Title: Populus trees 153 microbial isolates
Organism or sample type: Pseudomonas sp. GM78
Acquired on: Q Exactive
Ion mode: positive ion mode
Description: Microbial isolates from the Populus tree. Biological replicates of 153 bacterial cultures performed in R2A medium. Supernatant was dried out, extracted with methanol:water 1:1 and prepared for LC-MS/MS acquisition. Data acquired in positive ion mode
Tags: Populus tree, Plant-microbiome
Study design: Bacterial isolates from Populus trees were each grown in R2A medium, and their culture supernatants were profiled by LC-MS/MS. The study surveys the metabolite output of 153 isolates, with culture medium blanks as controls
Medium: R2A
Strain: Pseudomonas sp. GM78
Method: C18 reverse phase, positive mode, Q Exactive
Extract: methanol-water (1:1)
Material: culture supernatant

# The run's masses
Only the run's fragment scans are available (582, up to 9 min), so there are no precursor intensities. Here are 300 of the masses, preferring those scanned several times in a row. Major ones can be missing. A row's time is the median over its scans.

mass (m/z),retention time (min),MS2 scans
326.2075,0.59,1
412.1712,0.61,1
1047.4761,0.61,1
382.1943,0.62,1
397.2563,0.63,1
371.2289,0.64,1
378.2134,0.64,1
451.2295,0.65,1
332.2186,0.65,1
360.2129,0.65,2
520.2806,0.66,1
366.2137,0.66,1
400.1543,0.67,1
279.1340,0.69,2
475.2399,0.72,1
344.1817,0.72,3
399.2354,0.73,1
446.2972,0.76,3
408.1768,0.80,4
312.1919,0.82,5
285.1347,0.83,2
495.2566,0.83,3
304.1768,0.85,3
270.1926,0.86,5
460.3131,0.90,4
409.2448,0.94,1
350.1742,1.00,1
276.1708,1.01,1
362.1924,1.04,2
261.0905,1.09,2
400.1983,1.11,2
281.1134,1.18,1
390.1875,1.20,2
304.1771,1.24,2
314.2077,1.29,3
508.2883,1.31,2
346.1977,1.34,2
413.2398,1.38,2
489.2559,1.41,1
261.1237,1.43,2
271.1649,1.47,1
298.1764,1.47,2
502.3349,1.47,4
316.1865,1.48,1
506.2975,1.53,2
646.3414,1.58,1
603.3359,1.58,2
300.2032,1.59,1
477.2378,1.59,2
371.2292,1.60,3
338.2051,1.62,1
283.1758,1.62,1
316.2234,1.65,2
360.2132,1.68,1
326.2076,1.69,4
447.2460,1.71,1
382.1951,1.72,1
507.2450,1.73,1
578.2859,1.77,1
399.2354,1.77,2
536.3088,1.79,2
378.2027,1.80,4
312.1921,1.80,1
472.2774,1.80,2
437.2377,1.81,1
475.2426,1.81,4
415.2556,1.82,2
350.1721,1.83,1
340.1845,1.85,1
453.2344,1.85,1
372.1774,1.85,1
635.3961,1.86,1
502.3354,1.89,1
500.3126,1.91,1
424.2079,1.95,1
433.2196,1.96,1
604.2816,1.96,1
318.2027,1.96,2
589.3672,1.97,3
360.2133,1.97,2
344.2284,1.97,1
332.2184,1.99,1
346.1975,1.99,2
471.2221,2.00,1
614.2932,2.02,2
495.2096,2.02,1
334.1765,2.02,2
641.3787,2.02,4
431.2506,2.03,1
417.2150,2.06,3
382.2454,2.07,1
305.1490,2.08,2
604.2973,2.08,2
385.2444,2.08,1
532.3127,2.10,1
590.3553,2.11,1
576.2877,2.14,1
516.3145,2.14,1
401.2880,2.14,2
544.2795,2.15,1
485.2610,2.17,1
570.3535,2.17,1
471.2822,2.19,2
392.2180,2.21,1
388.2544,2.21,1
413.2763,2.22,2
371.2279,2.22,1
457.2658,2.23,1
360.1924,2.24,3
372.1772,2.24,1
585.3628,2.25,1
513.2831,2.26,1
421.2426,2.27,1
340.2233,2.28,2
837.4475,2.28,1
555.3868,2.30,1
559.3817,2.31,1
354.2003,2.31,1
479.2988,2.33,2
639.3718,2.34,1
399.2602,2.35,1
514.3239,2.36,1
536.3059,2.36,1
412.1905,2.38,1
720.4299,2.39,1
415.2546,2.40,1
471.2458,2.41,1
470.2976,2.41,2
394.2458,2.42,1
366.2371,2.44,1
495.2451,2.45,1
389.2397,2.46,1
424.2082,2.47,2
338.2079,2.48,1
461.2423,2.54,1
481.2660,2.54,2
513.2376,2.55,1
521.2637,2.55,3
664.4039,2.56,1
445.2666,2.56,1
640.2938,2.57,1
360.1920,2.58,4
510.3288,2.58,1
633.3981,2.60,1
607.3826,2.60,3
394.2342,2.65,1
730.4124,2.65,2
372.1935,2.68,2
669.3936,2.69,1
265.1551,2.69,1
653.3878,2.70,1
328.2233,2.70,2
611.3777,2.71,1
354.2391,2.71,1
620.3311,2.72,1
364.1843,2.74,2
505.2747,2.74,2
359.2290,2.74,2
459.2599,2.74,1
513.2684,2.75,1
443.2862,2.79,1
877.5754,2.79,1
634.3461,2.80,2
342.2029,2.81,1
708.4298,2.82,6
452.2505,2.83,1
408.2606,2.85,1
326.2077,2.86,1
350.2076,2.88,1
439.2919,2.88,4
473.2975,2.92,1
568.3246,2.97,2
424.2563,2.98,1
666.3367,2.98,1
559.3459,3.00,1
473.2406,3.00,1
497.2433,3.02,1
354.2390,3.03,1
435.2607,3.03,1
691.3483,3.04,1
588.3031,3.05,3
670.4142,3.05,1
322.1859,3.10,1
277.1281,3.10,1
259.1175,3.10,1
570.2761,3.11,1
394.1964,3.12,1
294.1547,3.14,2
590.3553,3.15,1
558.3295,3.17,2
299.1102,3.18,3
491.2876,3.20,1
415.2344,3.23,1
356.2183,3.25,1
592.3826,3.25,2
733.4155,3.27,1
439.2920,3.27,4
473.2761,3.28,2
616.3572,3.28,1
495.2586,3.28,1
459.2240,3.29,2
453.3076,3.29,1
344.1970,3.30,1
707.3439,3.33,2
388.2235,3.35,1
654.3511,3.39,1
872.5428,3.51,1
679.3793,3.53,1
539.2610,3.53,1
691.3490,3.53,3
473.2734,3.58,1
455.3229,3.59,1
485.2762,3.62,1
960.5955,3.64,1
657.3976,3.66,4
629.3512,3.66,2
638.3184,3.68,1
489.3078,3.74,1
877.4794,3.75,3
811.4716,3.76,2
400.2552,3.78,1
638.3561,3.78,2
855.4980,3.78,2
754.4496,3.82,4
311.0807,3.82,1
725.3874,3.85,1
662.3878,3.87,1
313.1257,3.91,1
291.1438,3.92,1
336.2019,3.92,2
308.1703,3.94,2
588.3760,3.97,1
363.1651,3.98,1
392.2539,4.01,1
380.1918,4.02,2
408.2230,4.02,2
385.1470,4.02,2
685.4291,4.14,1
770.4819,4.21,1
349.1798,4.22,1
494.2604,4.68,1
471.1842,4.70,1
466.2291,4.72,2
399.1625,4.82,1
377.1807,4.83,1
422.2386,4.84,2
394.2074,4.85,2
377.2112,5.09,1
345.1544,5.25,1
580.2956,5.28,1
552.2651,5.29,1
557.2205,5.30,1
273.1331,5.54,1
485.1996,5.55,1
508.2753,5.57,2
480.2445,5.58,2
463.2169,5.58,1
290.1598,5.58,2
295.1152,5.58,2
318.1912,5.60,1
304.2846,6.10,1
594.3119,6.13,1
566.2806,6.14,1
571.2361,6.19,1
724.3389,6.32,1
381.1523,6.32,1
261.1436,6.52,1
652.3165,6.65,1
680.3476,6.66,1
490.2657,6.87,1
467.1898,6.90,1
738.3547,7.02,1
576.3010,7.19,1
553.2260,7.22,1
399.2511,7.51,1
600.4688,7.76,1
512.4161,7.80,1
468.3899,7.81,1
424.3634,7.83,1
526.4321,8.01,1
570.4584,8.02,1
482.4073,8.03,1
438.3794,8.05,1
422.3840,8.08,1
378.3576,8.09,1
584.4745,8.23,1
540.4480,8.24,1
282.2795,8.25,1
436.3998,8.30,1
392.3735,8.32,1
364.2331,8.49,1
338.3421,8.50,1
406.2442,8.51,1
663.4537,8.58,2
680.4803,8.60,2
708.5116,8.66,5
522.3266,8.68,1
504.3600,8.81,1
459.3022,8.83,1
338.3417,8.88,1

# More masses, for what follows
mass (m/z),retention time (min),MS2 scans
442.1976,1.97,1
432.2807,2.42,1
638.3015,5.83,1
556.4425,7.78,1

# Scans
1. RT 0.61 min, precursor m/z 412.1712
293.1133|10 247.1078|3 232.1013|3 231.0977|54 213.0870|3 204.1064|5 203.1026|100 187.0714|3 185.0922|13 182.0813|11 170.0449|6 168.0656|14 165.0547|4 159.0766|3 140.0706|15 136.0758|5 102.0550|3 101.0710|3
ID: Tentatively Thr-Glu-Tyr, CC(O)C(N)C(=O)NC(CCC(=O)O)C(=O)NC(Cc1ccc(O)cc1)C(=O)O or a related isomer (C18H25N3O8, [M+H]+).
Structure candidates for C18H25N3O8 [M+H]+, most likely first: Thr-Glu-Tyr, CC(O)C(N)C(=O)NC(CCC(=O)O)C(=O)NC(Cc1ccc(O)cc1)C(=O)O (0.25) | not listed (0.75)
Peaks: 293.1133 = C14H17N2O5+ (C4H9NO3 lost) | 231.0977 = C9H15N2O5+ (C9H11NO3 lost) | 203.1026 = C8H15N2O4+ | 185.0922 = C8H13N2O3+ | 182.0813 = C9H12NO3+ | 170.0449 = C7H8NO4+ | 168.0656 = C8H10NO3+ | 165.0547 = C9H9O3+ | 140.0706 = C7H10NO2+ | 136.0758 = C8H10NO+

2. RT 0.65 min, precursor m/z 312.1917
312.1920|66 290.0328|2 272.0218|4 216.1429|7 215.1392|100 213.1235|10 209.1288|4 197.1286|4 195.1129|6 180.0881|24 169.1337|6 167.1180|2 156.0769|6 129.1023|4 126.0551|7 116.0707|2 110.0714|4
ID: Likely Pro-Pro-Val, CC(C)C(NC(=O)C1CCCN1C(=O)C1CCCN1)C(=O)O or a close isomer (C15H25N3O4, [M+H]+). Likely class: Polypeptides.
Peaks: 312.1920 = C15H26N3O4+ precursor | 215.1392 = C10H19N2O3+ (C5H7NO lost) | 213.1235 = C10H17N2O3+ (C5H9NO lost) | 195.1129 = C10H15N2O2+ (C5H11NO2 lost) | 169.1337 = C9H17N2O+ (C6H9NO3 lost) | 156.0769 = C6H10N3O2+ (C9H16O2 lost) | 129.1023 = C6H13N2O+ (C9H13NO3 lost) | 126.0551 = C6H8NO2+ (C9H18N2O2 lost)

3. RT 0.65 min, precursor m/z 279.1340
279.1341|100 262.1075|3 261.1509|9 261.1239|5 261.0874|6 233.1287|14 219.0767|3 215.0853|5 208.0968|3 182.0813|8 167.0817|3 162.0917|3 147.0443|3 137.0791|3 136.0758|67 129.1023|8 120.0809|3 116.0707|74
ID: Tentative: tyrosyl-proline (C14H18N2O4, [M+H]+), NC(Cc1ccc(O)cc1)C(=O)N1CCCC1C(=O)O, or a close isomer.
Peaks: 279.1341 = C14H19N2O4+ precursor | 262.1075 = C14H16NO4+ (NH3 lost) | 147.0443 = C9H7O2+ (C5H12N2O2 lost) | 136.0758 = C8H10NO+ (C6H9NO3 lost) | 120.0809 = C8H10N+ (C6H9NO4 lost) | 116.0707 = C5H10NO2+ (C9H9NO2 lost)

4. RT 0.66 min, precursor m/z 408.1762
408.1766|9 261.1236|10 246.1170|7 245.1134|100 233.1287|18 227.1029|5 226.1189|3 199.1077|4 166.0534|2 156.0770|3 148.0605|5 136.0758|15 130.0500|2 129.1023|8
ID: Tentatively Tyr-Pro-Glu, NC(Cc1ccc(O)cc1)C(=O)N1CCCC1C(=O)NC(CCC(=O)O)C(=O)O or a related isomer (C19H25N3O7, [M+H]+).
Structure candidates for C19H25N3O7 [M+H]+, most likely first: Tyr-Pro-Glu, NC(Cc1ccc(O)cc1)C(=O)N1CCCC1C(=O)NC(CCC(=O)O)C(=O)O (0.34) | not listed (0.66)
Peaks: 408.1766 = C19H26N3O7+ precursor | 261.1236 = C14H17N2O3+ (C5H9NO4 lost) | 245.1134 = C10H17N2O5+ (C9H9NO2 lost) | 233.1287 = C13H17N2O2+ (C6H9NO5 lost) | 227.1029 = C10H15N2O4+ (C9H11NO3 lost) | 199.1077 = C9H15N2O3+ | 148.0605 = C5H10NO4+ | 136.0758 = C8H10NO+ | 129.1023 = C6H13N2O+

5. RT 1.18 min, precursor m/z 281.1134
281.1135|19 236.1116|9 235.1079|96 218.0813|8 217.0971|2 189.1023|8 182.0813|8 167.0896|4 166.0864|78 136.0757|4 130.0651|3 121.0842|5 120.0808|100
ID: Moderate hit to Asp-Phe, NC(CC(=O)O)C(O)=NC(Cc1ccccc1)C(=O)O; C13H16N2O5 as [M+H]+. The formula is firmer than the structure. Belongs to Organic acids and derivatives > Carboxylic acids and derivatives.
Peaks: 281.1135 = C13H17N2O5+ precursor | 235.1079 = C12H15N2O3+ (CH2O2 lost) | 217.0971 = C12H13N2O2+ (CH2O2 + H2O lost) | 166.0864 = C9H12NO2+ (C4H5NO3 lost) | 130.0651 = C9H8N+ (C4H9NO5 lost) | 120.0808 = C8H10N+ (C5H7NO5 lost)

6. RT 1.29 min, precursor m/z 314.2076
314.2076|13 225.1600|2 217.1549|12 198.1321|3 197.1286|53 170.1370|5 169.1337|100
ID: Likely Pro-Val-Val, CC(C)C(NC(=O)C(NC(=O)C1CCCN1)C(C)C)C(=O)O or a close isomer (C15H27N3O4, [M+H]+). Likely class: Polypeptides.
Peaks: 314.2076 = C15H28N3O4+ precursor | 217.1549 = C10H21N2O3+ (C5H7NO lost) | 197.1286 = C10H17N2O2+ (C5H11NO2 lost) | 169.1337 = C9H17N2O+ (C6H11NO3 lost)

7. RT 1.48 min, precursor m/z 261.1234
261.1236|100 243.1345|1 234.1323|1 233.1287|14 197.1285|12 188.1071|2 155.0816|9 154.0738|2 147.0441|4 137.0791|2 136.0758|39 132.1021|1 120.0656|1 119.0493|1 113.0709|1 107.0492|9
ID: Level 3: C14H16N2O3 | [M+H]+ | cyclo(tyrosyl-prolyl) or isomer | O=C1C(Cc2ccc(O)cc2)N=C(O)C2CCCN12. (Organic acids and derivatives / Carboxylic acids and derivatives).
Peaks: 261.1236 = C14H17N2O3+ precursor | 233.1287 = C13H17N2O2+ (CO lost) | 188.1071 = C12H14NO+ (C2H3NO2 lost) | 155.0816 = C7H11N2O2+ (C7H6O lost) | 147.0441 = C9H7O2+ (C5H10N2O lost) | 136.0758 = C8H10NO+ (C6H7NO2 lost) | 119.0493 = C8H7O+ (C6H10N2O2 lost) | 113.0709 = C5H9N2O+ (C9H8O2 lost) | 107.0492 = C7H7O+ (C7H10N2O2 lost)

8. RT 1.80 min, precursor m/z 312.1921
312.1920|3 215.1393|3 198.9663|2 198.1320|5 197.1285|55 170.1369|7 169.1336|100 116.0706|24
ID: Tentatively Pro-Val-Pro, CC(C)C(NC(=O)C1CCCN1)C(=O)N1CCCC1C(=O)O or a related isomer (C15H25N3O4, [M+H]+). Likely class: Carboxylic acids and derivatives.
Structure candidates for C15H25N3O4 [M+H]+, most likely first: Pro-Val-Pro, CC(C)C(NC(=O)C1CCCN1)C(=O)N1CCCC1C(=O)O (0.30) | Val-pro-pro, CC(C)C(N)C(=O)N1CCCC1C(=O)N1CCCC1C(=O)O (0.11) | not listed (0.59)
Peaks: 312.1920 = C15H26N3O4+ precursor | 197.1285 = C10H17N2O2+ (C5H9NO2 lost) | 169.1336 = C9H17N2O+ (C6H9NO3 lost) | 116.0706 = C5H10NO2+ (C10H16N2O2 lost)

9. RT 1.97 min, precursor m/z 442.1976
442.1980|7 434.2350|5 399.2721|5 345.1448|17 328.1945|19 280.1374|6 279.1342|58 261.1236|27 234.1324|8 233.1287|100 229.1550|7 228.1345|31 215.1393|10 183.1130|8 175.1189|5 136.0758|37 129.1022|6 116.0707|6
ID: Tentatively Pro-Tyr-Tyr, O=C(O)C(Cc1ccc(O)cc1)NC(=O)C(Cc1ccc(O)cc1)NC(=O)C1CCCN1 or a related isomer (C23H27N3O6, [M+H]+). Likely class: Polypeptides.
Structure candidates for C23H27N3O6 [M+H]+, most likely first: Pro-Tyr-Tyr, O=C(O)C(Cc1ccc(O)cc1)NC(=O)C(Cc1ccc(O)cc1)NC(=O)C1CCCN1 (0.38) | not listed (0.62)
Peaks: 442.1980 = C23H28N3O6+ precursor | 345.1448 = C18H21N2O5+ (C5H7NO lost) | 279.1342 = C14H19N2O4+ (C9H9NO2 lost) | 261.1236 = C14H17N2O3+ (C9H11NO3 lost) | 233.1287 = C13H17N2O2+ | 229.1550 = C11H21N2O3+ | 228.1345 = C10H18N3O3+ | 215.1393 = C10H19N2O3+ | 183.1130 = C9H15N2O2+ | 136.0758 = C8H10NO+ | 129.1022 = C6H13N2O+ | 116.0707 = C5H10NO2+

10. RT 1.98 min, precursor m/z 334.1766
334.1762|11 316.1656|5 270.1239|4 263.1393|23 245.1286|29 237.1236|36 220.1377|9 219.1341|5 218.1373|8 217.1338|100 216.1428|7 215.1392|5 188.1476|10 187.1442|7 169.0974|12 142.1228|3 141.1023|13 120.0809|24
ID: Tentatively Pro-Phe-Ala, CC(NC(=O)C(Cc1ccccc1)NC(=O)C1CCCN1)C(=O)O or a related isomer (C17H23N3O4, [M+H]+). Likely class: Polypeptides.
Structure candidates for C17H23N3O4 [M+H]+, most likely first: Pro-Phe-Ala, CC(NC(=O)C(Cc1ccccc1)NC(=O)C1CCCN1)C(=O)O (0.34) | not listed (0.66)
Peaks: 334.1762 = C17H24N3O4+ precursor | 316.1656 = C17H22N3O3+ (H2O lost) | 263.1393 = C14H19N2O3+ (C3H5NO lost) | 245.1286 = C14H17N2O2+ (C3H7NO2 lost) | 237.1236 = C12H17N2O3+ (C5H7NO lost) | 219.1341 = C9H19N2O4+ (C8H5N lost) | 217.1338 = C13H17N2O+ (C4H7NO3 lost) | 215.1392 = C10H19N2O3+ (C7H5NO lost) | 187.1442 = C9H19N2O2+ (C8H5NO2 lost) | 169.0974 = C8H13N2O2+ (C9H11NO2 lost) | 141.1023 = C7H13N2O+ (C10H11NO3 lost) | 120.0809 = C8H10N+

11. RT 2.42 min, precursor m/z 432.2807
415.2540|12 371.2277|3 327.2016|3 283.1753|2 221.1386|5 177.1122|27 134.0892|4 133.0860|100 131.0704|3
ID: [M+NH4]+ of C18H38O10: Nonaethylene glycol, OCCOCCOCCOCCOCCOCCOCCOCCOCCO. Likely class: Organooxygen compounds.
Structure candidates for C18H38O10 [M+NH4]+, most likely first: Nonaethylene glycol, OCCOCCOCCOCCOCCOCCOCCOCCOCCO (0.92) | not listed (0.08)
Peaks: 415.2540 = C18H39O10+ (NH3 lost) | 221.1386 = C10H21O5+ | 177.1122 = C8H17O4+ | 133.0860 = C6H13O3+

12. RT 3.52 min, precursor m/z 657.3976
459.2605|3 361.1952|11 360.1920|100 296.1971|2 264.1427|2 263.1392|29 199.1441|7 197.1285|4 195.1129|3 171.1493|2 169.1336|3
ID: Likely CC(C)C(N)C(=O)NC(C(=O)NC(C(=O)N1CCCC1C(=O)N1CCCC1C(=O)NC(Cc1ccccc1)C(=O)O)C(C)C)C(C)C or a close isomer (C34H52N6O7, [M+H]+). Likely class: Polypeptides.
Peaks: 360.1920 = C19H26N3O4+ | 263.1392 = C14H19N2O3+ | 199.1441 = C10H19N2O2+ | 197.1285 = C10H17N2O2+

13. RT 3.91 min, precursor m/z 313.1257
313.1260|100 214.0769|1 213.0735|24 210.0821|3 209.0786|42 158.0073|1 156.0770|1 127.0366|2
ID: Tentatively COC(=O)CC(C)OC(=O)CC(C)OC(=O)CC(C)O (C13H22O7, [M+Na]+).
Structure candidates for C13H22O7 [M+Na]+, most likely first: COC(=O)CC(C)OC(=O)CC(C)OC(=O)CC(C)O (0.61) | not listed (0.39)
Peaks: 313.1260 = C13H22NaO7+ precursor | 213.0735 = C8H14NaO5+ (C5H8O2 lost) | 209.0786 = C9H14NaO4+ (C4H8O3 lost) | 127.0366 = C4H8NaO3+ (C9H14O4 lost)

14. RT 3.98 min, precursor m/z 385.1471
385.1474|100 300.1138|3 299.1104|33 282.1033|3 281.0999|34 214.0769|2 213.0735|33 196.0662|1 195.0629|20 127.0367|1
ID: [M+Na]+ of C16H26O9, probably CC(O)CC(=O)OC(C)CC(=O)OC(C)CC(=O)OC(C)CC(=O)O. Likely class: Carboxylic acids and derivatives.
Structure candidates for C16H26O9 [M+Na]+, most likely first: CC(O)CC(=O)OC(C)CC(=O)OC(C)CC(=O)OC(C)CC(=O)O (0.78) | not listed (0.22)
Peaks: 385.1474 = C16H26NaO9+ precursor | 299.1104 = C12H20NaO7+ (C4H6O2 lost) | 281.0999 = C12H18NaO6+ (C4H8O3 lost) | 213.0735 = C8H14NaO5+ (C8H12O4 lost) | 195.0629 = C8H12NaO4+ (C8H14O5 lost)

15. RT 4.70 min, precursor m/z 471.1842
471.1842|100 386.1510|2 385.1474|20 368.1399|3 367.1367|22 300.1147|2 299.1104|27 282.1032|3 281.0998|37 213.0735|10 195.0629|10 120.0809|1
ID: [M+Na]+ of C20H32O11, probably CC(O)CC(=O)OC(C)CC(=O)OC(C)CC(=O)OC(C)CC(=O)OC(C)CC(=O)O.
Structure candidates for C20H32O11 [M+Na]+, most likely first: CC(O)CC(=O)OC(C)CC(=O)OC(C)CC(=O)OC(C)CC(=O)OC(C)CC(=O)O (0.78) | not listed (0.22)
Peaks: 471.1842 = C20H32NaO11+ precursor | 385.1474 = C16H26NaO9+ (C4H6O2 lost) | 367.1367 = C16H24NaO8+ (C4H8O3 lost) | 299.1104 = C12H20NaO7+ (C8H12O4 lost) | 281.0998 = C12H18NaO6+ (C8H14O5 lost) | 213.0735 = C8H14NaO5+ | 195.0629 = C8H12NaO4+

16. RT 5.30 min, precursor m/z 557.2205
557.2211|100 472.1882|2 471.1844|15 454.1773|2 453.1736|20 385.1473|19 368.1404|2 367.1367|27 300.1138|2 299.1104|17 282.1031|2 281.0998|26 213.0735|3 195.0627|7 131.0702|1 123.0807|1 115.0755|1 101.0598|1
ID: [M+Na]+ of C24H38O13, probably CC(O)CC(=O)OC(C)CC(=O)OC(C)CC(=O)OC(C)CC(=O)OC(C)CC(=O)OC(C)CC(=O)O. Likely class: Carboxylic acids and derivatives.
Structure candidates for C24H38O13 [M+Na]+, most likely first: CC(O)CC(=O)OC(C)CC(=O)OC(C)CC(=O)OC(C)CC(=O)OC(C)CC(=O)OC(C)CC(=O)O (0.78) | not listed (0.22)
Peaks: 557.2211 = C24H38NaO13+ precursor | 471.1844 = C20H32NaO11+ (C4H6O2 lost) | 453.1736 = C20H30NaO10+ (C4H8O3 lost) | 385.1473 = C16H26NaO9+ (C8H12O4 lost) | 367.1367 = C16H24NaO8+ (C8H14O5 lost) | 299.1104 = C12H20NaO7+ | 281.0998 = C12H18NaO6+ | 213.0735 = C8H14NaO5+ | 195.0627 = C8H12NaO4+ | 123.0807 = C8H11O+ | 101.0598 = C5H9O2+

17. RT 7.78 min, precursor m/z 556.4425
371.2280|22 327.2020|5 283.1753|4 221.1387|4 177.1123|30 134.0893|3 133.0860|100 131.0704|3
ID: Tentatively Octaethylene glycol monododecyl ether, CCCCCCCCCCCCOCCOCCOCCOCCOCCOCCOCCOCCO or a related isomer (C28H58O9, [M+NH4]+). Likely class: Organooxygen compounds.
Peaks: 371.2280 = C16H35O9+ (C12H27N lost) | 327.2020 = C14H31O8+ | 283.1753 = C12H27O7+ | 177.1123 = C8H17O4+ | 133.0860 = C6H13O3+

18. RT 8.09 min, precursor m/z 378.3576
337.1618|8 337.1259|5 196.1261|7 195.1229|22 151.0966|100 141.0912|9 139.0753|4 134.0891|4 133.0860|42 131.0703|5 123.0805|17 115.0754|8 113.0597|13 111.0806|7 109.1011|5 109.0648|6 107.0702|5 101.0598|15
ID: Tentatively 2-[2-(2-pentadecoxyethoxy)ethoxy]ethanol, CCCCCCCCCCCCCCCOCCOCCOCCO or a related isomer (C21H44O4, [M+NH4]+).
Peaks: 151.0966 = C6H15O4+ | 141.0912 = C8H13O2+ | 131.0703 = C6H11O3+ | 123.0805 = C8H11O+ | 115.0754 = C6H11O2+ | 113.0597 = C6H9O2+ | 111.0806 = C7H11O+ | 109.1011 = C8H13+ | 109.0648 = C7H9O+ | 107.0702 = C4H11O3+ | 101.0598 = C5H9O2+

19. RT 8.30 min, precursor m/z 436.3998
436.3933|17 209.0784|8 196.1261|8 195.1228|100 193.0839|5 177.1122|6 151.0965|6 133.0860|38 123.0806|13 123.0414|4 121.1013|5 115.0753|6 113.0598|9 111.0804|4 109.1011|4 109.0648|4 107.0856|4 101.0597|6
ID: Tentatively 2-[2-[2-(2-hexadecoxyethoxy)ethoxy]ethoxy]ethanol, CCCCCCCCCCCCCCCCOCCOCCOCCOCCO or a related isomer (C24H50O5, [M+NH4]+). Likely class: Organooxygen compounds.
Peaks: 195.1228 = C8H19O5+ | 151.0965 = C6H15O4+ | 123.0806 = C8H11O+ | 121.1013 = C9H13+ | 115.0753 = C6H11O2+ | 113.0598 = C6H9O2+ | 111.0804 = C7H11O+ | 107.0856 = C8H11+ | 101.0597 = C5H9O2+

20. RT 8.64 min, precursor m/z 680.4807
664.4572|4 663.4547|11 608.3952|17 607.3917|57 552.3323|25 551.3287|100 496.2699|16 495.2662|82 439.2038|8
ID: [M+NH4]+ of C42H63O4P, probably Tris(2,4-di-tert-butylphenyl)phosphate, CC(C)(C)c1ccc(OP(=O)(Oc2ccc(C(C)(C)C)cc2C(C)(C)C)Oc2ccc(C(C)(C)C)cc2C(C)(C)C)c(C(C)(C)C)c1. Likely class: Organic phosphoric acids and derivatives.
Structure candidates for C42H63O4P [M+NH4]+, most likely first: Tris(2,4-di-tert-butylphenyl)phosphate, CC(C)(C)c1ccc(OP(=O)(Oc2ccc(C(C)(C)C)cc2C(C)(C)C)Oc2ccc(C(C)(C)C)cc2C(C)(C)C)c(C(C)(C)C)c1 (0.80) | not listed (0.20)
Peaks: 663.4547 = C42H64O4P+ (NH3 lost) | 607.3917 = C38H56O4P+ (C4H11N lost) | 551.3287 = C34H48O4P+ (C8H19N lost) | 495.2662 = C30H40O4P+ (C12H27N lost) | 439.2038 = C26H32O4P+

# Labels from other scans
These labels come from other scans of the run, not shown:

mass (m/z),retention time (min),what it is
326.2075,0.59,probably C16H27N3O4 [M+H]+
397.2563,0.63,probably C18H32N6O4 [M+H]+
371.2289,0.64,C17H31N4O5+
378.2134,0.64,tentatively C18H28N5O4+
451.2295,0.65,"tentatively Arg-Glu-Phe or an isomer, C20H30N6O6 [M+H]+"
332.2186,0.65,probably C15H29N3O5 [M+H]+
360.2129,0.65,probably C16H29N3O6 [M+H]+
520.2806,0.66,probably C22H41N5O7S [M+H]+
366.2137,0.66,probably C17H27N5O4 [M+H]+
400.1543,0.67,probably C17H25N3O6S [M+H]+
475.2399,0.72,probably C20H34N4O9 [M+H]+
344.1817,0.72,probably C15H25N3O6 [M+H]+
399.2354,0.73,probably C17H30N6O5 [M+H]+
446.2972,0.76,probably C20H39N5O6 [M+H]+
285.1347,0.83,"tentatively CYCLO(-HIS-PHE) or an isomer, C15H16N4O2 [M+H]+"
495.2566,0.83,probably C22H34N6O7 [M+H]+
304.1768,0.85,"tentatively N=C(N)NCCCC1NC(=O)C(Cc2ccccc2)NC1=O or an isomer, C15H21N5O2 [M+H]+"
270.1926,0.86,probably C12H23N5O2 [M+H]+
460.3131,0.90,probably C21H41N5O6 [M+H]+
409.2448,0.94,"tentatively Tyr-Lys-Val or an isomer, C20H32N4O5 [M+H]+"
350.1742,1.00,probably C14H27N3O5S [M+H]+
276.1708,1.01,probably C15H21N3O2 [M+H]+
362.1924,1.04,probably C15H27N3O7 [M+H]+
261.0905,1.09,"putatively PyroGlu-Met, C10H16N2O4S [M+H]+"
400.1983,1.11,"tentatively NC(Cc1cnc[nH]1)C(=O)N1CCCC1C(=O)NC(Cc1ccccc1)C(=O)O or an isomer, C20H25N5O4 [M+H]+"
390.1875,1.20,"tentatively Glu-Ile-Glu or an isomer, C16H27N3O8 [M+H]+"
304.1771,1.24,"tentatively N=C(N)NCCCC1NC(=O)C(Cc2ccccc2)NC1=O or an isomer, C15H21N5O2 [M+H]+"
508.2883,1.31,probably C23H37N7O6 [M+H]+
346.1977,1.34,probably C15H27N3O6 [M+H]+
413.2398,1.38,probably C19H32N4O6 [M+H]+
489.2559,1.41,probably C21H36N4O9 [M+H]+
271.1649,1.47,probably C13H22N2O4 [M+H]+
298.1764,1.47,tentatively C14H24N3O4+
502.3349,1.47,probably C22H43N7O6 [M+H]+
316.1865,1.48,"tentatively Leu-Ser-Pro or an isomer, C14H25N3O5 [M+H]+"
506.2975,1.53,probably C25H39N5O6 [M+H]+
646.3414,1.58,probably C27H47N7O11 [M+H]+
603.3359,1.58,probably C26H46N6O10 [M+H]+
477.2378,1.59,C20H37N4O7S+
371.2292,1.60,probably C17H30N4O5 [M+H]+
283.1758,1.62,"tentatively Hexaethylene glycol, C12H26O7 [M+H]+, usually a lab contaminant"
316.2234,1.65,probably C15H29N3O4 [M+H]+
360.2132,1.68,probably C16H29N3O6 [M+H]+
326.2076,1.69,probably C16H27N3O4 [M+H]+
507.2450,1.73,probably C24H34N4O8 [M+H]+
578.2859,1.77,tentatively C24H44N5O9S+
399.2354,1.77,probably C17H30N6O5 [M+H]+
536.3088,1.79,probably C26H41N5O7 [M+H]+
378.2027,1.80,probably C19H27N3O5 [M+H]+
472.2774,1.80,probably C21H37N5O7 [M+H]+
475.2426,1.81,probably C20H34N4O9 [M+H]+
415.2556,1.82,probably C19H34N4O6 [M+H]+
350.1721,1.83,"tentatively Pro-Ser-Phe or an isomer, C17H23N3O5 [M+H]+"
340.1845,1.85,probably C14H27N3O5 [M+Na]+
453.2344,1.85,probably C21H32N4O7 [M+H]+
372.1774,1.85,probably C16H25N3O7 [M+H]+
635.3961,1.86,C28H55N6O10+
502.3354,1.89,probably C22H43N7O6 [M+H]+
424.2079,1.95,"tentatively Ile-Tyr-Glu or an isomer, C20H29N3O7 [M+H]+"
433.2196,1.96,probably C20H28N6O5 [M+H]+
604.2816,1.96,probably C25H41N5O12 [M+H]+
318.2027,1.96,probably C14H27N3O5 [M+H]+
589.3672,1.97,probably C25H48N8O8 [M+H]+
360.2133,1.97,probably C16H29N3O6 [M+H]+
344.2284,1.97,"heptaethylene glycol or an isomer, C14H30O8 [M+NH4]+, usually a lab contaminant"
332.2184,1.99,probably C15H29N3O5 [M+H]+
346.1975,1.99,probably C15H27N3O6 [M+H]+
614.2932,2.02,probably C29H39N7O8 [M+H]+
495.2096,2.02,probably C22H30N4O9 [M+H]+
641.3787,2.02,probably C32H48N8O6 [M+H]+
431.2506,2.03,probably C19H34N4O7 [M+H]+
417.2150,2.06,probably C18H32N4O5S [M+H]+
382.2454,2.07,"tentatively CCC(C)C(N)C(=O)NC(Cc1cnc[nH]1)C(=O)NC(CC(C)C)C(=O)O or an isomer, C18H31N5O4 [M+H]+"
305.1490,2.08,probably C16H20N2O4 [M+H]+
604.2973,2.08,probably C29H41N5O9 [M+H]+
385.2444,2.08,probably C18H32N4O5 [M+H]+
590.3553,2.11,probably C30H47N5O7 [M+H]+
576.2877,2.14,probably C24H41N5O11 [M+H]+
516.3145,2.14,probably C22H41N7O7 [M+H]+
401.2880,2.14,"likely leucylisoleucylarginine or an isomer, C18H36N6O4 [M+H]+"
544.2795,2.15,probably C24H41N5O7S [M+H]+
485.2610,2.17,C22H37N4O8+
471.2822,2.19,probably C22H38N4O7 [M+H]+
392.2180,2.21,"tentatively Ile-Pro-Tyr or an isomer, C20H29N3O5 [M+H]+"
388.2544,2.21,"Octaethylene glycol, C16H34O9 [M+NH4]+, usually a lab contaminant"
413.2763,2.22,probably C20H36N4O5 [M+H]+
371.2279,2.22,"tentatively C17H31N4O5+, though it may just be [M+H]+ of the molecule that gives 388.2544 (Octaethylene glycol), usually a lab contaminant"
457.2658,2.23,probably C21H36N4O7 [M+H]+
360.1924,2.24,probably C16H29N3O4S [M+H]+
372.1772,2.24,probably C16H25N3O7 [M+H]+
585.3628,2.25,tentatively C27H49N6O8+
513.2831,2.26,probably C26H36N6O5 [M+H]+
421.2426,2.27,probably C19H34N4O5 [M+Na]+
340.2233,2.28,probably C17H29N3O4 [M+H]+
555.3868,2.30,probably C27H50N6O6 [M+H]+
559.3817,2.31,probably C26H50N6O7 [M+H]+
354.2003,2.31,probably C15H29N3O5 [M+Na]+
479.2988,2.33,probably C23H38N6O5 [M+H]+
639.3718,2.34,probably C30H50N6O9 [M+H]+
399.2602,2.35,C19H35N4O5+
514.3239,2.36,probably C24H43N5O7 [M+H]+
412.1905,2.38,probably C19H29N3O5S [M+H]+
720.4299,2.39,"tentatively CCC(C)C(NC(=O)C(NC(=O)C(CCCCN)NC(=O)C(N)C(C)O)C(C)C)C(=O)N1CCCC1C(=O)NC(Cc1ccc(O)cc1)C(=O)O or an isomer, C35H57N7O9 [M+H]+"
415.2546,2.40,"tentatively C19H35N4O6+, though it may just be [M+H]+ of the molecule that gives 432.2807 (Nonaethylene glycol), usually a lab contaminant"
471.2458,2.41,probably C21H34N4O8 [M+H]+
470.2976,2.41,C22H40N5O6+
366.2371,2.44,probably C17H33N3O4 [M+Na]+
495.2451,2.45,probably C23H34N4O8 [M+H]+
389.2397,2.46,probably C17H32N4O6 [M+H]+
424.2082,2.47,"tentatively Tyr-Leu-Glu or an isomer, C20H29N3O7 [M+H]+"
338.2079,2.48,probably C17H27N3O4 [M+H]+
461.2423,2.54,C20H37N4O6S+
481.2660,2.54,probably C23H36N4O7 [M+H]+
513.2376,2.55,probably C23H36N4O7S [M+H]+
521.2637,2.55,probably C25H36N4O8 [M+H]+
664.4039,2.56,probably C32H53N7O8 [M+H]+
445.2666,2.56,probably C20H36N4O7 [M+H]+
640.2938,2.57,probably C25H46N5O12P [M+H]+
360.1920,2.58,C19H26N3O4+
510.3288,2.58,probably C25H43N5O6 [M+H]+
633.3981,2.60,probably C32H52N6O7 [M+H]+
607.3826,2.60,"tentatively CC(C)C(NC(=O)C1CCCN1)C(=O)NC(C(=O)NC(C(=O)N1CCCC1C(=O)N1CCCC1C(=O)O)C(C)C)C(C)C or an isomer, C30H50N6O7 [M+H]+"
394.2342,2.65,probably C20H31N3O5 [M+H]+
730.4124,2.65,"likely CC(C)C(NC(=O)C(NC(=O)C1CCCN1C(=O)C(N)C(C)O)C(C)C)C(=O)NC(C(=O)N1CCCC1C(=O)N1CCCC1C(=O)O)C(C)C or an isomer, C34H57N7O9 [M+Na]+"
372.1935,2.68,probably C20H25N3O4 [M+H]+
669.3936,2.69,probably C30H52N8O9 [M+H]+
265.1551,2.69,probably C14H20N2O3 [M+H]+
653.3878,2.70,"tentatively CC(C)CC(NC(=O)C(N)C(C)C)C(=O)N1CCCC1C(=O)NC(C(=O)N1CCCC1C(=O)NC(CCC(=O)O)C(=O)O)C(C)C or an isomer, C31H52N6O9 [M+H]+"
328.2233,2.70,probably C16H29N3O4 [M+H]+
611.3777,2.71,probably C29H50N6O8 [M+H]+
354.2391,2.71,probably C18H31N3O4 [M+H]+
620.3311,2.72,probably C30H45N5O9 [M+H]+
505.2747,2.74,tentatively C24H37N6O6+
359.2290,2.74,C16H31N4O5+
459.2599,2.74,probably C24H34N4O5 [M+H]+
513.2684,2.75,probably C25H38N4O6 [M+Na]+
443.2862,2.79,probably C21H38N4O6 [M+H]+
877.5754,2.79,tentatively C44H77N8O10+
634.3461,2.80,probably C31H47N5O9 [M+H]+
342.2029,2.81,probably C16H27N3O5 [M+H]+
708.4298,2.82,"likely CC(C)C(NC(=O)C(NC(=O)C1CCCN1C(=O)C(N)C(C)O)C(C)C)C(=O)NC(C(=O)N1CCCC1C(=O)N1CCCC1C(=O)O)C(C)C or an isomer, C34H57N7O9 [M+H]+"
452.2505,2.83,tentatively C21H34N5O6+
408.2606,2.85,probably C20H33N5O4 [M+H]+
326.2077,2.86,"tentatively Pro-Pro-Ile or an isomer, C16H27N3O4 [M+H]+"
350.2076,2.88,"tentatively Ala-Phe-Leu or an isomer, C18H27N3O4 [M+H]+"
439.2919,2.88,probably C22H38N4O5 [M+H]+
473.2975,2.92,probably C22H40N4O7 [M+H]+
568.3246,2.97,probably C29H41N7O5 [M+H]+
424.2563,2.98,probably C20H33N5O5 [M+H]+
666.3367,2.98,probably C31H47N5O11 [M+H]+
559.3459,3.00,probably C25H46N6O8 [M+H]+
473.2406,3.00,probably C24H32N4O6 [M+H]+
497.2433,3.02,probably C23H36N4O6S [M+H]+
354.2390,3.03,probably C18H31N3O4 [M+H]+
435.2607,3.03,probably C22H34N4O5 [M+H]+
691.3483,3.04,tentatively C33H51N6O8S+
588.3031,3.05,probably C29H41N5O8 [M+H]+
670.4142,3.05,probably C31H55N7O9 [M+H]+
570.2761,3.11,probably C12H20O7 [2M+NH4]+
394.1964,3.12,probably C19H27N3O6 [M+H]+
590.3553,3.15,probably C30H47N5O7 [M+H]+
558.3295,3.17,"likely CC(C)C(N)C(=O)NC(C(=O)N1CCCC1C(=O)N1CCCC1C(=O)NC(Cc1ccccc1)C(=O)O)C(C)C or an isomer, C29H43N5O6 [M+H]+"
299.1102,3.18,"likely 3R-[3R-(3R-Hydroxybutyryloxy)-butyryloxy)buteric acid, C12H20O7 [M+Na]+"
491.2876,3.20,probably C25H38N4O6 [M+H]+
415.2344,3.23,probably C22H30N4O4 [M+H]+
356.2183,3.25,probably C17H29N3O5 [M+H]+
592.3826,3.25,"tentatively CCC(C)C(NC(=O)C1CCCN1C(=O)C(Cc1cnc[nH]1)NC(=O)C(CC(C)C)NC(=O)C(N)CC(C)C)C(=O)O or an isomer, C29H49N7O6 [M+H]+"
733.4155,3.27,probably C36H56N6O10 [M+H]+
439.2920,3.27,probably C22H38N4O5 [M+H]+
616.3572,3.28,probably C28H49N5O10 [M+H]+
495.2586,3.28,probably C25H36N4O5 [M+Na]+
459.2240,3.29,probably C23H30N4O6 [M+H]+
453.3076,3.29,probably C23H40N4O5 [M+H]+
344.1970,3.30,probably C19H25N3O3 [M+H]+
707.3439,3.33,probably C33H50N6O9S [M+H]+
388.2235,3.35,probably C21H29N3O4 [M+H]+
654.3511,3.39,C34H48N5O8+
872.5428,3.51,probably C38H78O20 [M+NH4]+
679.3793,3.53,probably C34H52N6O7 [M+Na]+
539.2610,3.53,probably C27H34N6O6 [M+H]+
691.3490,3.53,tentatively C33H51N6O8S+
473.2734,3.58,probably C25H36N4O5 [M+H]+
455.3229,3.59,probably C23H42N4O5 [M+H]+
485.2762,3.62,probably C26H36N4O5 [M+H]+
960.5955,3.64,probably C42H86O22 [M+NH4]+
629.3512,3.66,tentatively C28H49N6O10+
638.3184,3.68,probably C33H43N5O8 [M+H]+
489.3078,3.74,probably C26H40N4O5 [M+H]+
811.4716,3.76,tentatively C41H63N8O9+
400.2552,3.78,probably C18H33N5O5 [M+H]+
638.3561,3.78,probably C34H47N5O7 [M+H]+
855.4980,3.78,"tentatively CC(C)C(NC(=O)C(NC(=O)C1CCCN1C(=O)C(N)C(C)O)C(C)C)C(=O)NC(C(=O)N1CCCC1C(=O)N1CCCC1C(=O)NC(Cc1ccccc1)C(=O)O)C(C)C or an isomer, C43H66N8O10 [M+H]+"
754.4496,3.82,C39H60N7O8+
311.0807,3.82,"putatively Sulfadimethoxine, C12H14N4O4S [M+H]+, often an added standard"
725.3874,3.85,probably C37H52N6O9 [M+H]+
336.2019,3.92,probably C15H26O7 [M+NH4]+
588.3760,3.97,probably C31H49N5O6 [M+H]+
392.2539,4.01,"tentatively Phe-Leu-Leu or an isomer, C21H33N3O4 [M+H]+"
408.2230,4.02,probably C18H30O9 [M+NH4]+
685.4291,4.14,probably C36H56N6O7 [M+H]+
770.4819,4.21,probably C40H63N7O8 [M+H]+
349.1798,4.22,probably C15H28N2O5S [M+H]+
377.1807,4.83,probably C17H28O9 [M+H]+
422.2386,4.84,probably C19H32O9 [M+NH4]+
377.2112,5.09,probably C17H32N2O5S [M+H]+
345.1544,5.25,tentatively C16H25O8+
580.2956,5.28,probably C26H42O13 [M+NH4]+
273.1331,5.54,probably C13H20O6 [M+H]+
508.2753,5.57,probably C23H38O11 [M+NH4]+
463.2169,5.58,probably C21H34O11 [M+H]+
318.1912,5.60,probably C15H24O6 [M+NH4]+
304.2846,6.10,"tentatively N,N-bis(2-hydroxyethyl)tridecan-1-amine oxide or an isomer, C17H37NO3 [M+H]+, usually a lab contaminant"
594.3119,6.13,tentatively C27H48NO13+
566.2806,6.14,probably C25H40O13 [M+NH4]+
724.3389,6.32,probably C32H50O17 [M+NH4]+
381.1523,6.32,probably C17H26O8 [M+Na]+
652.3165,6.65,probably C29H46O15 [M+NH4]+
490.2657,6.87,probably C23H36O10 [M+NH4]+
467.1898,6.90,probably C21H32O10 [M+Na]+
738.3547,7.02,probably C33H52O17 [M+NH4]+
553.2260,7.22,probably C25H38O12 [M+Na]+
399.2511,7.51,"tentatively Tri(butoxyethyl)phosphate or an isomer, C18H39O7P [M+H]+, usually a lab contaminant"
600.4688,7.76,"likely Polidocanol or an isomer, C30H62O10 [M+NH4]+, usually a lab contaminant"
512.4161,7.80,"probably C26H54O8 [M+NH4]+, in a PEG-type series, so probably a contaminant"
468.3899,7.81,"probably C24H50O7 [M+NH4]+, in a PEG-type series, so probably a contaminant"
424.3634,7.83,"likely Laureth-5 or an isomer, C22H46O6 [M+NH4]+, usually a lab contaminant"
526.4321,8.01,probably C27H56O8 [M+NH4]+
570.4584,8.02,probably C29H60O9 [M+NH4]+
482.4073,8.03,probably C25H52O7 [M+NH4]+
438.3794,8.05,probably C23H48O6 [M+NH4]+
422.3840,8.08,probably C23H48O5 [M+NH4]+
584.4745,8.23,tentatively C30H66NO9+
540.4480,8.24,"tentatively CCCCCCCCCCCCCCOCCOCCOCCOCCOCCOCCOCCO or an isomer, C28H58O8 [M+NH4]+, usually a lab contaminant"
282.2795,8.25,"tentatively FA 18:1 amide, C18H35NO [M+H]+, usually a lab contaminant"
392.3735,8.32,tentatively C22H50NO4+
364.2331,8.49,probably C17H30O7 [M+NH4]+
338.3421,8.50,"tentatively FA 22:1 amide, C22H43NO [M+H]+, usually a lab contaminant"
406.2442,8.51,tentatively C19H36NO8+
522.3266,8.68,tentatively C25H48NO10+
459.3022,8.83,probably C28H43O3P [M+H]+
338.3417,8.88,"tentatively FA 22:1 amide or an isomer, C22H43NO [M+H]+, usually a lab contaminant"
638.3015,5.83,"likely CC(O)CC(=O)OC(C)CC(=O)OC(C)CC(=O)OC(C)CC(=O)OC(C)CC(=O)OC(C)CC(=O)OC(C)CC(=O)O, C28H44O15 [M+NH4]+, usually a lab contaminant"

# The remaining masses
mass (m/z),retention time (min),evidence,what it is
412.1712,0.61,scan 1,"tentatively Thr-Glu-Tyr or an isomer, C18H25N3O8 [M+H]+"
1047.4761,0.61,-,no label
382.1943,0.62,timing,probably [M+Na]+ of the molecule that gives 360.2129 (C16H29N3O6)
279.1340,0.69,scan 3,"tentatively tyrosyl-proline or an isomer, C14H18N2O4 [M+H]+"
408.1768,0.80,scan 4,"tentatively Tyr-Pro-Glu or an isomer, C19H25N3O7 [M+H]+"
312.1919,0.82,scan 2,"likely Pro-Pro-Val or an isomer, C15H25N3O4 [M+H]+"
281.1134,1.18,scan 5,"tentatively Asp-Phe or an isomer, C13H16N2O5 [M+H]+"
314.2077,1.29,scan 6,"likely Pro-Val-Val or an isomer, C15H27N3O4 [M+H]+"
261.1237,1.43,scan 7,"tentatively cyclo(tyrosyl-prolyl) or an isomer, C14H16N2O3 [M+H]+"
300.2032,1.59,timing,"probably [M+NH4]+ of the molecule that gives 283.1758 (tentatively Hexaethylene glycol), usually a lab contaminant"
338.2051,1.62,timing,probably [M+Na]+ of the molecule that gives 316.2234 (C15H29N3O4)
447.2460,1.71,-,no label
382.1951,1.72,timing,probably [M+Na]+ of the molecule that gives 360.2132 (C16H29N3O6)
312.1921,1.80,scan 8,"tentatively Pro-Val-Pro or an isomer, C15H25N3O4 [M+H]+"
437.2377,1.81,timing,probably [M+Na]+ of the molecule that gives 415.2556 (C19H34N4O6)
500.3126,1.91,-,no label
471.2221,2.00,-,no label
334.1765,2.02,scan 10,"tentatively Pro-Phe-Ala or an isomer, C17H23N3O4 [M+H]+"
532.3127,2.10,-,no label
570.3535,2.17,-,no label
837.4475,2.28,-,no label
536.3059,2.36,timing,probably [M+Na]+ of the molecule that gives 514.3239 (C24H43N5O7)
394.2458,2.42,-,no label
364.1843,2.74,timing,probably [M+Na]+ of the molecule that gives 342.2029 (C16H27N3O5)
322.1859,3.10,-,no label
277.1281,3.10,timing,probably [M+H]+ of the molecule that gives 299.1102 (C12H20O7)
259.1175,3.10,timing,probably [M+H-H2O]+ of the molecule that gives 570.2761 (C12H20O7)
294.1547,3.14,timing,probably [M+NH4]+ of the molecule that gives 299.1102 (C12H20O7)
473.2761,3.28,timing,probably [M+H]+ of the molecule that gives 495.2586 (C25H36N4O5)
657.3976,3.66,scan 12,"likely CC(C)C(N)C(=O)NC(C(=O)NC(C(=O)N1CCCC1C(=O)N1CCCC1C(=O)NC(Cc1ccccc1)C(=O)O)C(C)C)C(C)C or an isomer, C34H52N6O7 [M+H]+"
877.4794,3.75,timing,probably [M+Na]+ of the molecule that gives 855.4980 (C43H66N8O10)
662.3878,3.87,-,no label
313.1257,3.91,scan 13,"tentatively COC(=O)CC(C)OC(=O)CC(C)OC(=O)CC(C)O, C13H22O7 [M+Na]+"
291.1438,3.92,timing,probably [M+H]+ of the molecule that gives 313.1257 (tentatively COC(=O)CC(C)OC(=O)CC(C)OC(=O)CC(C)O)
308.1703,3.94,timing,probably [M+NH4]+ of the molecule that gives 313.1257 (tentatively COC(=O)CC(C)OC(=O)CC(C)OC(=O)CC(C)O)
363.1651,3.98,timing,probably [M+H]+ of the molecule that gives 385.1470 (C16H26O9)
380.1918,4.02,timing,probably [M+NH4]+ of the molecule that gives 385.1470 (C16H26O9)
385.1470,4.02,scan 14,"likely CC(O)CC(=O)OC(C)CC(=O)OC(C)CC(=O)OC(C)CC(=O)O, C16H26O9 [M+Na]+"
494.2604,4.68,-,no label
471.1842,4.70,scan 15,"likely CC(O)CC(=O)OC(C)CC(=O)OC(C)CC(=O)OC(C)CC(=O)OC(C)CC(=O)O, C20H32O11 [M+Na]+"
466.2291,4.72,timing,probably [M+NH4]+ of the molecule that gives 471.1842 (C20H32O11)
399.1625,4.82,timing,probably [M+Na]+ of the molecule that gives 377.1807 (C17H28O9)
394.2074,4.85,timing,probably [M+NH4]+ of the molecule that gives 377.1807 (C17H28O9)
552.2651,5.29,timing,"probably [M+NH4]+ of the molecule that gives 557.2205 (C24H38O13), usually a lab contaminant"
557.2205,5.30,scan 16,"likely CC(O)CC(=O)OC(C)CC(=O)OC(C)CC(=O)OC(C)CC(=O)OC(C)CC(=O)OC(C)CC(=O)O, C24H38O13 [M+Na]+, usually a lab contaminant"
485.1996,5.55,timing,probably [M+Na]+ of the molecule that gives 463.2169 (C21H34O11)
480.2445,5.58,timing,probably [M+NH4]+ of the molecule that gives 463.2169 (C21H34O11)
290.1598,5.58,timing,probably [M+NH4]+ of the molecule that gives 273.1331 (C13H20O6)
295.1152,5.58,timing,probably [M+Na]+ of the molecule that gives 273.1331 (C13H20O6)
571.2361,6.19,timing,probably [M+Na]+ of the molecule that gives 566.2806 (C25H40O13)
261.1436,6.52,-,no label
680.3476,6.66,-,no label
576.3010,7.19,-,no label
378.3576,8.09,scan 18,"tentatively 2-[2-(2-pentadecoxyethoxy)ethoxy]ethanol or an isomer, C21H44O4 [M+NH4]+, usually a lab contaminant"
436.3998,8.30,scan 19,"tentatively 2-[2-[2-(2-hexadecoxyethoxy)ethoxy]ethoxy]ethanol or an isomer, C24H50O5 [M+NH4]+, usually a lab contaminant"
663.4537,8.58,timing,"probably [M+H]+ of the molecule that gives 680.4803 (likely Tris(2,4-di-tert-butylphenyl)phosphate), usually a lab contaminant"
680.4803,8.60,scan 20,"likely Tris(2,4-di-tert-butylphenyl)phosphate, C42H63O4P [M+NH4]+, usually a lab contaminant"
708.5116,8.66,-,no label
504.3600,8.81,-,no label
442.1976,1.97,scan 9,"tentatively Pro-Tyr-Tyr or an isomer, C23H27N3O6 [M+H]+"
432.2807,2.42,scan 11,"Nonaethylene glycol, C18H38O10 [M+NH4]+, usually a lab contaminant"
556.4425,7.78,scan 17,"tentatively Octaethylene glycol monododecyl ether or an isomer, C28H58O9 [M+NH4]+, usually a lab contaminant"

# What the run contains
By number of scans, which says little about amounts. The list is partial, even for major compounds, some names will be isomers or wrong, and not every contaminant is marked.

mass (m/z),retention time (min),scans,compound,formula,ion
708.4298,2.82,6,likely CC(C)C(NC(=O)C(NC(=O)C1CCCN1C(=O)C(N)C(C)O)C(C)C)C(=O)NC(C(=O)N1CCCC1C(=O)N1CCCC1C(=O)O)C(C)C or an isomer,C34H57N7O9,[M+H]+
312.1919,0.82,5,likely Pro-Pro-Val or an isomer,C15H25N3O4,[M+H]+
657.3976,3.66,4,likely CC(C)C(N)C(=O)NC(C(=O)NC(C(=O)N1CCCC1C(=O)N1CCCC1C(=O)NC(Cc1ccccc1)C(=O)O)C(C)C)C(C)C or an isomer,C34H52N6O7,[M+H]+
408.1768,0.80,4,tentatively Tyr-Pro-Glu or an isomer,C19H25N3O7,[M+H]+
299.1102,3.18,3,likely 3R-[3R-(3R-Hydroxybutyryloxy)-butyryloxy)buteric acid,C12H20O7,[M+Na]+
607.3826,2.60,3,tentatively CC(C)C(NC(=O)C1CCCN1)C(=O)NC(C(=O)NC(C(=O)N1CCCC1C(=O)N1CCCC1C(=O)O)C(C)C)C(C)C or an isomer,C30H50N6O7,[M+H]+
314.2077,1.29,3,likely Pro-Val-Val or an isomer,C15H27N3O4,[M+H]+
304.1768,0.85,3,tentatively N=C(N)NCCCC1NC(=O)C(Cc2ccccc2)NC1=O or an isomer,C15H21N5O2,[M+H]+
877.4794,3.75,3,tentatively CC(C)C(NC(=O)C(NC(=O)C1CCCN1C(=O)C(N)C(C)O)C(C)C)C(=O)NC(C(=O)N1CCCC1C(=O)N1CCCC1C(=O)NC(Cc1ccccc1)C(=O)O)C(C)C or an isomer,C43H66N8O10,probably [M+Na]+
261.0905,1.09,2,putatively PyroGlu-Met,C10H16N2O4S,[M+H]+
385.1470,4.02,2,likely CC(O)CC(=O)OC(C)CC(=O)OC(C)CC(=O)OC(C)CC(=O)O,C16H26O9,[M+Na]+
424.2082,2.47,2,tentatively Tyr-Leu-Glu or an isomer,C20H29N3O7,[M+H]+
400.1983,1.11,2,tentatively NC(Cc1cnc[nH]1)C(=O)N1CCCC1C(=O)NC(Cc1ccccc1)C(=O)O or an isomer,C20H25N5O4,[M+H]+
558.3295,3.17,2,likely CC(C)C(N)C(=O)NC(C(=O)N1CCCC1C(=O)N1CCCC1C(=O)NC(Cc1ccccc1)C(=O)O)C(C)C or an isomer,C29H43N5O6,[M+H]+
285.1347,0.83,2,tentatively CYCLO(-HIS-PHE) or an isomer,C15H16N4O2,[M+H]+
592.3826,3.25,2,tentatively CCC(C)C(NC(=O)C1CCCN1C(=O)C(Cc1cnc[nH]1)NC(=O)C(CC(C)C)NC(=O)C(N)CC(C)C)C(=O)O or an isomer,C29H49N7O6,[M+H]+
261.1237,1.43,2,tentatively cyclo(tyrosyl-prolyl) or an isomer,C14H16N2O3,[M+H]+
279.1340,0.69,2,tentatively tyrosyl-proline or an isomer,C14H18N2O4,[M+H]+
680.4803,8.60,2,"likely Tris(2,4-di-tert-butylphenyl)phosphate, usually a lab contaminant",C42H63O4P,[M+NH4]+
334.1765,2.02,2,tentatively Pro-Phe-Ala or an isomer,C17H23N3O4,[M+H]+
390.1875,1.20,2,tentatively Glu-Ile-Glu or an isomer,C16H27N3O8,[M+H]+
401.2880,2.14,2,likely leucylisoleucylarginine or an isomer,C18H36N6O4,[M+H]+
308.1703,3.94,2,tentatively COC(=O)CC(C)OC(=O)CC(C)OC(=O)CC(C)O,C13H22O7,probably [M+NH4]+
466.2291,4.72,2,likely CC(O)CC(=O)OC(C)CC(=O)OC(C)CC(=O)OC(C)CC(=O)OC(C)CC(=O)O,C20H32O11,probably [M+NH4]+
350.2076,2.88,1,tentatively Ala-Phe-Leu or an isomer,C18H27N3O4,[M+H]+
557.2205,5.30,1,"likely CC(O)CC(=O)OC(C)CC(=O)OC(C)CC(=O)OC(C)CC(=O)OC(C)CC(=O)OC(C)CC(=O)O, usually a lab contaminant",C24H38O13,[M+Na]+
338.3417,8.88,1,"tentatively FA 22:1 amide or an isomer, usually a lab contaminant",C22H43NO,[M+H]+
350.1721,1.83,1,tentatively Pro-Ser-Phe or an isomer,C17H23N3O5,[M+H]+
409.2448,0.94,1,tentatively Tyr-Lys-Val or an isomer,C20H32N4O5,[M+H]+
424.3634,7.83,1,"likely Laureth-5 or an isomer, usually a lab contaminant",C22H46O6,[M+NH4]+
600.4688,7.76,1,"likely Polidocanol or an isomer, usually a lab contaminant",C30H62O10,[M+NH4]+
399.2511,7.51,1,"tentatively Tri(butoxyethyl)phosphate or an isomer, usually a lab contaminant",C18H39O7P,[M+H]+
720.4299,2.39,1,tentatively CCC(C)C(NC(=O)C(NC(=O)C(CCCCN)NC(=O)C(N)C(C)O)C(C)C)C(=O)N1CCCC1C(=O)NC(Cc1ccc(O)cc1)C(=O)O or an isomer,C35H57N7O9,[M+H]+
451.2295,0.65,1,tentatively Arg-Glu-Phe or an isomer,C20H30N6O6,[M+H]+
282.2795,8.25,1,"tentatively FA 18:1 amide, usually a lab contaminant",C18H35NO,[M+H]+
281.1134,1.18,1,tentatively Asp-Phe or an isomer,C13H16N2O5,[M+H]+
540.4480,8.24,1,"tentatively CCCCCCCCCCCCCCOCCOCCOCCOCCOCCOCCOCCO or an isomer, usually a lab contaminant",C28H58O8,[M+NH4]+
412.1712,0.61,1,tentatively Thr-Glu-Tyr or an isomer,C18H25N3O8,[M+H]+
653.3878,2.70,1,tentatively CC(C)CC(NC(=O)C(N)C(C)C)C(=O)N1CCCC1C(=O)NC(C(=O)N1CCCC1C(=O)NC(CCC(=O)O)C(=O)O)C(C)C or an isomer,C31H52N6O9,[M+H]+
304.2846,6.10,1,"tentatively N,N-bis(2-hydroxyethyl)tridecan-1-amine oxide or an isomer, usually a lab contaminant",C17H37NO3,[M+H]+
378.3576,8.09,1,"tentatively 2-[2-(2-pentadecoxyethoxy)ethoxy]ethanol or an isomer, usually a lab contaminant",C21H44O4,[M+NH4]+
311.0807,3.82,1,"putatively Sulfadimethoxine, often an added standard",C12H14N4O4S,[M+H]+
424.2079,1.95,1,tentatively Ile-Tyr-Glu or an isomer,C20H29N3O7,[M+H]+
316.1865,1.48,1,tentatively Leu-Ser-Pro or an isomer,C14H25N3O5,[M+H]+
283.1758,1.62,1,"tentatively Hexaethylene glycol, usually a lab contaminant",C12H26O7,[M+H]+
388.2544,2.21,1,"Octaethylene glycol, usually a lab contaminant",C16H34O9,[M+NH4]+
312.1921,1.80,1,tentatively Pro-Val-Pro or an isomer,C15H25N3O4,[M+H]+
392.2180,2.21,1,tentatively Ile-Pro-Tyr or an isomer,C20H29N3O5,[M+H]+
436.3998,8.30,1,"tentatively 2-[2-[2-(2-hexadecoxyethoxy)ethoxy]ethoxy]ethanol or an isomer, usually a lab contaminant",C24H50O5,[M+NH4]+
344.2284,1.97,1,"heptaethylene glycol or an isomer, usually a lab contaminant",C14H30O8,[M+NH4]+
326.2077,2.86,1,tentatively Pro-Pro-Ile or an isomer,C16H27N3O4,[M+H]+
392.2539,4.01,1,tentatively Phe-Leu-Leu or an isomer,C21H33N3O4,[M+H]+
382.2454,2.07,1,tentatively CCC(C)C(N)C(=O)NC(Cc1cnc[nH]1)C(=O)NC(CC(C)C)C(=O)O or an isomer,C18H31N5O4,[M+H]+
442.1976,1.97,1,tentatively Pro-Tyr-Tyr or an isomer,C23H27N3O6,[M+H]+
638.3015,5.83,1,"likely CC(O)CC(=O)OC(C)CC(=O)OC(C)CC(=O)OC(C)CC(=O)OC(C)CC(=O)OC(C)CC(=O)OC(C)CC(=O)O, usually a lab contaminant",C28H44O15,[M+NH4]+
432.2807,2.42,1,"Nonaethylene glycol, usually a lab contaminant",C18H38O10,[M+NH4]+
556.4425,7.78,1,"tentatively Octaethylene glycol monododecyl ether or an isomer, usually a lab contaminant",C28H58O9,[M+NH4]+